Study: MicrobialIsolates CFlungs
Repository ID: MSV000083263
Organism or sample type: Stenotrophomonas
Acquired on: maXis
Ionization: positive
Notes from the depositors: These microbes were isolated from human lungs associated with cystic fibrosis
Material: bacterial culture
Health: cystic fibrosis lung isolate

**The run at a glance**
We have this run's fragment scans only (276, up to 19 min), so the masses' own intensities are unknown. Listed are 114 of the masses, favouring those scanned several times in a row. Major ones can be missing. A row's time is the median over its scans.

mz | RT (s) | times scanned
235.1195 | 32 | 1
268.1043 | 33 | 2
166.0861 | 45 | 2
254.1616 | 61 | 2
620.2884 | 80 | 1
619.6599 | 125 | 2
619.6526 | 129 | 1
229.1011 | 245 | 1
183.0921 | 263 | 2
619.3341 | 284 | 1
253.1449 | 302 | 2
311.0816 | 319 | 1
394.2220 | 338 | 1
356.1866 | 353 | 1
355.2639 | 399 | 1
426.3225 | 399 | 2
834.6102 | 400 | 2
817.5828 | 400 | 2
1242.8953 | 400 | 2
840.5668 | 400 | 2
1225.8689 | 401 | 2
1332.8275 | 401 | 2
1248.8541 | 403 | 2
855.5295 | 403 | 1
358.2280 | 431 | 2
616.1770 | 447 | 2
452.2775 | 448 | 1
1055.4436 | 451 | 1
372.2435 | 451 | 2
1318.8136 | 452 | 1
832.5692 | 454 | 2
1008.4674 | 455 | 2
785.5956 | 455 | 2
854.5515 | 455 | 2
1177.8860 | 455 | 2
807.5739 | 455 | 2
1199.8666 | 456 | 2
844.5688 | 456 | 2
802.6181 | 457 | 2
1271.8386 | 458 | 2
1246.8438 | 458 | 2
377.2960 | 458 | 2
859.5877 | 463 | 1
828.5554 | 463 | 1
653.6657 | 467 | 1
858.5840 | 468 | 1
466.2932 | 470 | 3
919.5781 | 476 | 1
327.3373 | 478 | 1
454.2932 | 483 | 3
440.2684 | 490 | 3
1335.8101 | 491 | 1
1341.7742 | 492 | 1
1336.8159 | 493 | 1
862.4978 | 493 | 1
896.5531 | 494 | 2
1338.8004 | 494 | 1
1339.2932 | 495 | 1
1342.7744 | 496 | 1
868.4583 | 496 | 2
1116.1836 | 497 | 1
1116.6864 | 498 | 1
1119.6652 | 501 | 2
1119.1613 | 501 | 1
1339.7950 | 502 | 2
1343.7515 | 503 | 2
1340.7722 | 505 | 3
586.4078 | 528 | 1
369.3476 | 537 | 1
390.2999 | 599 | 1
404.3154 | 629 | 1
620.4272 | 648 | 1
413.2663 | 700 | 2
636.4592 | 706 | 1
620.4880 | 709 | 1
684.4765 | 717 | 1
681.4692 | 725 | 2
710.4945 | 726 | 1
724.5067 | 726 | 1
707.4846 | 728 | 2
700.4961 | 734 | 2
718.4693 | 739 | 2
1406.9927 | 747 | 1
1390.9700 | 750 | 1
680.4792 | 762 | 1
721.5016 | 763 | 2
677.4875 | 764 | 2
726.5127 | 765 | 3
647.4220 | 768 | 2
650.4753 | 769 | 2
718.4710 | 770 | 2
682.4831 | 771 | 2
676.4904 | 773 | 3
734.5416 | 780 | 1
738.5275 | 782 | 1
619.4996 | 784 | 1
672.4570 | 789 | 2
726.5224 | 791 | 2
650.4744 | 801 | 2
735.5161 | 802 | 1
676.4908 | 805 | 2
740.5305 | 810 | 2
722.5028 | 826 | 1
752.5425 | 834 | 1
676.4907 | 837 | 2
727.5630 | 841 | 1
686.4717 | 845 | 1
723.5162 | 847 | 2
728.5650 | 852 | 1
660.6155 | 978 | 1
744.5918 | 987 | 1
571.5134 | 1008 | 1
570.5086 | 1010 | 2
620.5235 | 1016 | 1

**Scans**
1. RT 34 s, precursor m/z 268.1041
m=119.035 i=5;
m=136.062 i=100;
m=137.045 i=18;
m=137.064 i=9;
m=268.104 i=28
Adenosine, Nc1ncnc2c1ncn2C1OC(CO)C(O)C1O; C10H13N5O4, [M+H]+. No standard was run. (p = 0.92).
Possible structures for C10H13N5O4 [M+H]+ (probability):
  Adenosine, Nc1ncnc2c1ncn2C1OC(CO)C(O)C1O, p=92%
  other, p=8%

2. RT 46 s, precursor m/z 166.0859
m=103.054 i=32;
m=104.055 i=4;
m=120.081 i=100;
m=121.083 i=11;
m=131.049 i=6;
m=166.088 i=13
Phenylalanine, NC(Cc1ccccc1)C(=O)O; C9H11NO2, [M+H]+. No standard was run. (p = 0.94). Class: Carboxylic acids and derivatives.
Possible structures for C9H11NO2 [M+H]+ (probability):
  Phenylalanine, NC(Cc1ccccc1)C(=O)O, p=94%
  other, p=6%

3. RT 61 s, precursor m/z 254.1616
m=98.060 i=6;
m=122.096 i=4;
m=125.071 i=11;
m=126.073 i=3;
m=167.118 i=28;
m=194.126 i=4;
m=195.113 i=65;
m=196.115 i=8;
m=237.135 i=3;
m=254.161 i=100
Tentatively Verpacamide A, NC(N)=NCCCC1NC(=O)C2CCCN2C1=O or a related isomer (C11H19N5O2, [M+H]+). (p = 0.68) Class: Carboxylic acids and derivatives.

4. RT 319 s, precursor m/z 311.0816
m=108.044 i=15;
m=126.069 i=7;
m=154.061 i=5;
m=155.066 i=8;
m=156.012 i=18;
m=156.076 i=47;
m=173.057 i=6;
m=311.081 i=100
Likely Sulfadimethoxine, COc1cc(NS(=O)(=O)c2ccc(N)cc2)nc(OC)n1 (C12H14N4O4S, [M+H]+).

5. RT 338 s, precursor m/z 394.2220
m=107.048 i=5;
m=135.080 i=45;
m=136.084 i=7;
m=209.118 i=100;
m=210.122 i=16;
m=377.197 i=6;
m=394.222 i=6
C21H28O6, seen as [M+NH4]+. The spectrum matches Bisphenol A bis(2,3-dihydroxypropyl) ether, CC(C)(c1ccc(OCC(O)CO)cc1)c1ccc(OCC(O)CO)cc1 (MSI level 2). Regioisomers cannot be ruled out by MS2.

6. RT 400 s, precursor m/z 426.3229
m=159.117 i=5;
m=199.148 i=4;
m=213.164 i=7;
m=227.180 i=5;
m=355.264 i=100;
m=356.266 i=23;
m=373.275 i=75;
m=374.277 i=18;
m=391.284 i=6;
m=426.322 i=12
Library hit: cholic acid; C24H40O5; [M+NH4]+; CC(CCC(=O)O)C1CCC2C3C(O)CC4CC(O)CCC4(C)C3CC(O)C12C. (Lipids and lipid-like molecules > Steroids and steroid derivatives)

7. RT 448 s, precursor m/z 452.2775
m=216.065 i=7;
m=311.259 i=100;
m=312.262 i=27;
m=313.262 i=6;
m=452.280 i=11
Fragments are those of a lysophosphatidylethanolamine. Mass fits LPE 16:1, C21H42NO7P, as [M+H]+.

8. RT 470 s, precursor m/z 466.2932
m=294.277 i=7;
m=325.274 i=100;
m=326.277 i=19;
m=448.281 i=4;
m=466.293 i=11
Fragments are those of a lysophosphatidylethanolamine. Mass fits LPE 17:1, C22H44NO7P, as [M+H]+.

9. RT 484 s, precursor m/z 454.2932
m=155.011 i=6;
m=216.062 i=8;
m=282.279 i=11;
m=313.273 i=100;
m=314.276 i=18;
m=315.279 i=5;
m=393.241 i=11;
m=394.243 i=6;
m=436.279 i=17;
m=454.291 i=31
Fragments are those of a lysophosphatidylethanolamine. Mass fits LPE 16:0, C21H44NO7P, as [M+H]+.

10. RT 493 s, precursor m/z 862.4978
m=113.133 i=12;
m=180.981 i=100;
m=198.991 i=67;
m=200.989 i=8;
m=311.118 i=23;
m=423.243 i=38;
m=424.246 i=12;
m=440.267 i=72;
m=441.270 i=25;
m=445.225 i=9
[2M+NH4]+ of C20H38O7S; best candidate, uncertain: Docusate, CCCCC(CC)COC(=O)CC(C(=O)OCC(CC)CCCC)S(=O)(=O)O. This ion alone may not settle the call. (p = 0.51)

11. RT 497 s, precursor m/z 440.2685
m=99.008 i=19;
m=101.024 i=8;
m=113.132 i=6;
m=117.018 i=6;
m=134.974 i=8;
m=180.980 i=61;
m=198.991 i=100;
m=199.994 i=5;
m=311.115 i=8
Elutes with scan 10, and together they fit one molecule, C20H38O7S, as [2M+NH4]+ there and [M+NH4]+ here. [M+NH4]+ of C20H38O7S; best candidate, uncertain: Docusate, CCCCC(CC)COC(=O)CC(C(=O)OCC(CC)CCCC)S(=O)(=O)O. (p = 0.64). Class: Fatty Acyls.
Possible structures for C20H38O7S [M+NH4]+ (probability):
  Docusate, CCCCC(CC)COC(=O)CC(C(=O)OCC(CC)CCCC)S(=O)(=O)O, p=64%
  1,4-di(octan-3-yloxy)-1,4-dioxobutane-2-sulfonic acid, CCCCCC(CC)OC(=O)CC(C(=O)OC(CC)CCCCC)S(=O)(=O)O, p=4%
  1,4-dioctoxy-1,4-dioxobutane-2-sulfonic acid, CCCCCCCCOC(=O)CC(C(=O)OCCCCCCCC)S(=O)(=O)O, p=3%
  other, p=29%

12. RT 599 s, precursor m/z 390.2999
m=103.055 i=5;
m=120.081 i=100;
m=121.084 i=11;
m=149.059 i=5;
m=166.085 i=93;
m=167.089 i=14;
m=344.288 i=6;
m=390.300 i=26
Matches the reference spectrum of Phe-C15:0. Formula C24H39NO3, ion [M+H]+, structure CCCCCCCCCCCCCCC(=O)NC(Cc1ccccc1)C(=O)O. Chain isomers are possible.

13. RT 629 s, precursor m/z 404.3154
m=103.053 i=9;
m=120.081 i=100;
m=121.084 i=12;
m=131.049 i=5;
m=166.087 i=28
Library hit: Phe-C16:0; C25H41NO3; [M+H]+; CCCCCCCCCCCCCCCC(=O)NC(Cc1ccccc1)C(=O)O. Alternative with the same formula: FA 16:0 amide of phenylalanine.

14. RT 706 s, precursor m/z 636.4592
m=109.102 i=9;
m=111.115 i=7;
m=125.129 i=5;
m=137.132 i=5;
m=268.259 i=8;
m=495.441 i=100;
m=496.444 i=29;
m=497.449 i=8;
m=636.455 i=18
Level 3: PE 28:0 | C33H66NO8P | [M+H]+. Sum composition; the individual chains are not resolved.

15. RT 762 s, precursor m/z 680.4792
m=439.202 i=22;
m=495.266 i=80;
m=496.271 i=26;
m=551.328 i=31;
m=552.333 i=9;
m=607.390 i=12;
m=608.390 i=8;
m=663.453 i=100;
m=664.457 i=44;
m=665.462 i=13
Mass differences fit NH3 to 663.453. Likely Tris(2,4-di-tert-butylphenyl)phosphate, CC(C)(C)c1ccc(OP(=O)(Oc2ccc(C(C)(C)C)cc2C(C)(C)C)Oc2ccc(C(C)(C)C)cc2C(C)(C)C)c(C(C)(C)C)c1 (C42H63O4P, [M+NH4]+). (p = 0.83). Class: Organic phosphoric acids and derivatives.
Possible structures for C42H63O4P [M+NH4]+ (probability):
  Tris(2,4-di-tert-butylphenyl)phosphate, CC(C)(C)c1ccc(OP(=O)(Oc2ccc(C(C)(C)C)cc2C(C)(C)C)Oc2ccc(C(C)(C)C)cc2C(C)(C)C)c(C(C)(C)C)c1, p=83%
  other, p=17%

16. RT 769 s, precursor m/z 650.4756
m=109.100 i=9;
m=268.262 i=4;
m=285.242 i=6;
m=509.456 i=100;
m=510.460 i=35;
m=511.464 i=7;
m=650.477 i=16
Level 3: PE 29:0 | C34H68NO8P | [M+H]+. Only the total of carbons and double bonds is known.

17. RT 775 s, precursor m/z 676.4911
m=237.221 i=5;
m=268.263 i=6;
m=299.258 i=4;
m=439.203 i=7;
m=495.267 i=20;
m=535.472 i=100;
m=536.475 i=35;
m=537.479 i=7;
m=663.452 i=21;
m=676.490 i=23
Level 3: PE 31:1 | C36H70NO8P | [M+H]+. Only the total of carbons and double bonds is known.

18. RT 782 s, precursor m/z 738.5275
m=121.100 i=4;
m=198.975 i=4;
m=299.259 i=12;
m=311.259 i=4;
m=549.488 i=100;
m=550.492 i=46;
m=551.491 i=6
phosphatidylglycerol (or its isomer BMP); PG 32:1; C38H73O10P; [M+NH4]+.

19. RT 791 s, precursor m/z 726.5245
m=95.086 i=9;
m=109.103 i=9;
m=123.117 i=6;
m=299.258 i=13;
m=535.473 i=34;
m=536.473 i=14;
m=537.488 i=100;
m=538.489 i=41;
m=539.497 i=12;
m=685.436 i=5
Lipid: PG 31:0 (C37H73O10P, [M+NH4]+).

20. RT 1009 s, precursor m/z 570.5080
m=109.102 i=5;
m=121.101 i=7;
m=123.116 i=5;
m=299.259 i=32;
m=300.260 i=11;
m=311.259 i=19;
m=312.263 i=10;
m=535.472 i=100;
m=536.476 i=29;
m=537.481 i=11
DG 15:0_16:1, C34H64O5, [M+NH4]+; diacylglycerol by its class-specific fragments. Double-bond positions are not determined.

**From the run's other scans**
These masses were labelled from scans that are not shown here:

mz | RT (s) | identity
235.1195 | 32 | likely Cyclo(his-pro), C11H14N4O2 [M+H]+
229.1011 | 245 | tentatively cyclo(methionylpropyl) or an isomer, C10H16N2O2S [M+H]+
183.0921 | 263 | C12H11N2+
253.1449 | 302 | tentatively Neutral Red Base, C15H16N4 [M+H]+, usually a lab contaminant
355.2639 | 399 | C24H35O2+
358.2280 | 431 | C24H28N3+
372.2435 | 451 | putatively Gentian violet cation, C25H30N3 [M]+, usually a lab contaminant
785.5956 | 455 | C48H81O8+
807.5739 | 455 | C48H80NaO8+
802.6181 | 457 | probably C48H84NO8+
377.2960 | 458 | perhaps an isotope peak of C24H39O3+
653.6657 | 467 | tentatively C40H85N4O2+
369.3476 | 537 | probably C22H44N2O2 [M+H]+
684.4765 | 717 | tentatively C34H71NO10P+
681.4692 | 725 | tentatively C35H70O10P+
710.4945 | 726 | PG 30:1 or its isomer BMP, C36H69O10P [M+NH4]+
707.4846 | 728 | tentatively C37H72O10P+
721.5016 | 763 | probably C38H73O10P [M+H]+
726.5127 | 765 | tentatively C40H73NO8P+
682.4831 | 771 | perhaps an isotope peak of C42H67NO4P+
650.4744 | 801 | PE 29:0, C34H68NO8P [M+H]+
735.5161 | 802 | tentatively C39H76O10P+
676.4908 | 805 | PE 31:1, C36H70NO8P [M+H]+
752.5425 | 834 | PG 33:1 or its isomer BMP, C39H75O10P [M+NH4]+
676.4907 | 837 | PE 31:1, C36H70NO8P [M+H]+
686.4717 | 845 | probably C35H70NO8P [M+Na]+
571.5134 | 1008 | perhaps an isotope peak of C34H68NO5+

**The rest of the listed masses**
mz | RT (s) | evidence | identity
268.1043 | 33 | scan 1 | Adenosine, C10H13N5O4 [M+H]+
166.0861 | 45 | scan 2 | Phenylalanine, C9H11NO2 [M+H]+
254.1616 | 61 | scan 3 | tentatively Verpacamide A or an isomer, C11H19N5O2 [M+H]+
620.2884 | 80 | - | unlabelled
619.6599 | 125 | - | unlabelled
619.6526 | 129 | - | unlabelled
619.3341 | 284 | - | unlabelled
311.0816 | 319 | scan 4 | likely Sulfadimethoxine, C12H14N4O4S [M+H]+, often an added standard
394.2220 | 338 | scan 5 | putatively Bisphenol A bis(2,3-dihydroxypropyl) ether, C21H28O6 [M+NH4]+, usually a lab contaminant
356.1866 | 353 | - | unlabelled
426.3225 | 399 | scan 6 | putatively cholic acid, C24H40O5 [M+NH4]+
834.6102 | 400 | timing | probably [2M+NH4]+ of the molecule that gives 426.3225 (putatively cholic acid)
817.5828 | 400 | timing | probably [2M+H]+ of the molecule that gives 426.3225 (putatively cholic acid)
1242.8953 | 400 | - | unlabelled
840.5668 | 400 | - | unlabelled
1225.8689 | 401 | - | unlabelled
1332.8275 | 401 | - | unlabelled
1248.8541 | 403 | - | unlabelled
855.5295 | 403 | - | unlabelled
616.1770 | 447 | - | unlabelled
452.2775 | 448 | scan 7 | LPE 16:1, C21H42NO7P [M+H]+
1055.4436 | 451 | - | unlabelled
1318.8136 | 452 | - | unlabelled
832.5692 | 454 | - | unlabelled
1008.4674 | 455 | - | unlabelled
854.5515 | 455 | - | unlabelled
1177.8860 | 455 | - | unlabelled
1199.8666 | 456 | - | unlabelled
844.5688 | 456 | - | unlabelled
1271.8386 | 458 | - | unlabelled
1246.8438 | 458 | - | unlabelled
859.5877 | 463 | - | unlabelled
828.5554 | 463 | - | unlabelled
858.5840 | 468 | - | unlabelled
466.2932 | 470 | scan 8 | LPE 17:1, C22H44NO7P [M+H]+
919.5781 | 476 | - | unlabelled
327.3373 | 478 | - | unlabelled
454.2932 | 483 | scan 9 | LPE 16:0, C21H44NO7P [M+H]+
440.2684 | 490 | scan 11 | tentatively Docusate, C20H38O7S [M+NH4]+, usually a lab contaminant
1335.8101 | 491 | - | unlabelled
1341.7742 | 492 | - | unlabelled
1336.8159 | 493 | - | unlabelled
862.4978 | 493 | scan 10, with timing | probably [2M+NH4]+ of the molecule that gives 440.2684 (tentatively Docusate), usually a lab contaminant
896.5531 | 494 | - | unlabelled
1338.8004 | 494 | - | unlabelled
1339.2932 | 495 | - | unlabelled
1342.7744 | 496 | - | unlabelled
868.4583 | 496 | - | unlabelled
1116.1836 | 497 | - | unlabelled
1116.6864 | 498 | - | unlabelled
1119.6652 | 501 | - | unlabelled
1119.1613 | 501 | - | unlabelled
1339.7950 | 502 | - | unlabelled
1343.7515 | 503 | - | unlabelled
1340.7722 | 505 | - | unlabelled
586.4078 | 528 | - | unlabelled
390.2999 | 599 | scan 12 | putatively Phe-C15:0 or an isomer, C24H39NO3 [M+H]+
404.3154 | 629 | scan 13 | putatively Phe-C16:0 or an isomer, C25H41NO3 [M+H]+
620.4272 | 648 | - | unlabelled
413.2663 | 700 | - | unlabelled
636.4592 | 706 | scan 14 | PE 28:0, C33H66NO8P [M+H]+
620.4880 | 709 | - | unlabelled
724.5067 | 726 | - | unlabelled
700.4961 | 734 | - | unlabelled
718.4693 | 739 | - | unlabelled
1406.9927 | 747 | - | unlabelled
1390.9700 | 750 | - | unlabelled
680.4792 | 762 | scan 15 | likely Tris(2,4-di-tert-butylphenyl)phosphate, C42H63O4P [M+NH4]+, usually a lab contaminant
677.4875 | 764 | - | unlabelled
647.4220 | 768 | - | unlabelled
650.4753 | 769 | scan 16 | PE 29:0, C34H68NO8P [M+H]+
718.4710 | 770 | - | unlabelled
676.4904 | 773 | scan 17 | PE 31:1, C36H70NO8P [M+H]+
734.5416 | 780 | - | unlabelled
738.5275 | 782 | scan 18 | PG 32:1 or its isomer BMP, C38H73O10P [M+NH4]+
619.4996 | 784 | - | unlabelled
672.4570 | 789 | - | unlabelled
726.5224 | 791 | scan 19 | PG 31:0 or its isomer BMP, C37H73O10P [M+NH4]+
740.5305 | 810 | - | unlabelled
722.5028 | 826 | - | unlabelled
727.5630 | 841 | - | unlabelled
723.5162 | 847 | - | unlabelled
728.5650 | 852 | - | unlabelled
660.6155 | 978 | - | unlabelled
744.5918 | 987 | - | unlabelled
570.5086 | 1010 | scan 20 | DG 15:0_16:1, C34H64O5 [M+NH4]+
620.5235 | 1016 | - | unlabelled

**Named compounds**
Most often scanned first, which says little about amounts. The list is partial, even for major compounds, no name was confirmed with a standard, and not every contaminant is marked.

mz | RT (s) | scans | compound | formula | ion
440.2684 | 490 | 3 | tentatively Docusate, usually a lab contaminant | C20H38O7S | [M+NH4]+
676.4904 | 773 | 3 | PE 31:1 | C36H70NO8P | [M+H]+
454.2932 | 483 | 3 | LPE 16:0 | C21H44NO7P | [M+H]+
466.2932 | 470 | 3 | LPE 17:1 | C22H44NO7P | [M+H]+
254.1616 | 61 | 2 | tentatively Verpacamide A or an isomer | C11H19N5O2 | [M+H]+
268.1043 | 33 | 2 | Adenosine | C10H13N5O4 | [M+H]+
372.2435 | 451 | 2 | putatively Gentian violet cation, usually a lab contaminant | C25H30N3 | [M]+
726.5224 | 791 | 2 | PG 31:0 or its isomer BMP | C37H73O10P | [M+NH4]+
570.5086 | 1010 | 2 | DG 15:0_16:1 | C34H64O5 | [M+NH4]+
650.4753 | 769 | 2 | PE 29:0 | C34H68NO8P | [M+H]+
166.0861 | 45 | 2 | Phenylalanine | C9H11NO2 | [M+H]+
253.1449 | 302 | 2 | tentatively Neutral Red Base, usually a lab contaminant | C15H16N4 | [M+H]+
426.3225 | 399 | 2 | putatively cholic acid | C24H40O5 | [M+NH4]+
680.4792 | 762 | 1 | likely Tris(2,4-di-tert-butylphenyl)phosphate, usually a lab contaminant | C42H63O4P | [M+NH4]+
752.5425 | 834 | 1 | PG 33:1 or its isomer BMP | C39H75O10P | [M+NH4]+
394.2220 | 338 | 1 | putatively Bisphenol A bis(2,3-dihydroxypropyl) ether, usually a lab contaminant | C21H28O6 | [M+NH4]+
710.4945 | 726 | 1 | PG 30:1 or its isomer BMP | C36H69O10P | [M+NH4]+
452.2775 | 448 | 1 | LPE 16:1 | C21H42NO7P | [M+H]+
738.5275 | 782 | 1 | PG 32:1 or its isomer BMP | C38H73O10P | [M+NH4]+
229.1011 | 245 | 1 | tentatively cyclo(methionylpropyl) or an isomer | C10H16N2O2S | [M+H]+
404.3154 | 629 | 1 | putatively Phe-C16:0 or an isomer | C25H41NO3 | [M+H]+
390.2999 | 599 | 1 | putatively Phe-C15:0 or an isomer | C24H39NO3 | [M+H]+
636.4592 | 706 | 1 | PE 28:0 | C33H66NO8P | [M+H]+
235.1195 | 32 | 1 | likely Cyclo(his-pro) | C11H14N4O2 | [M+H]+
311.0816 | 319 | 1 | likely Sulfadimethoxine, often an added standard | C12H14N4O4S | [M+H]+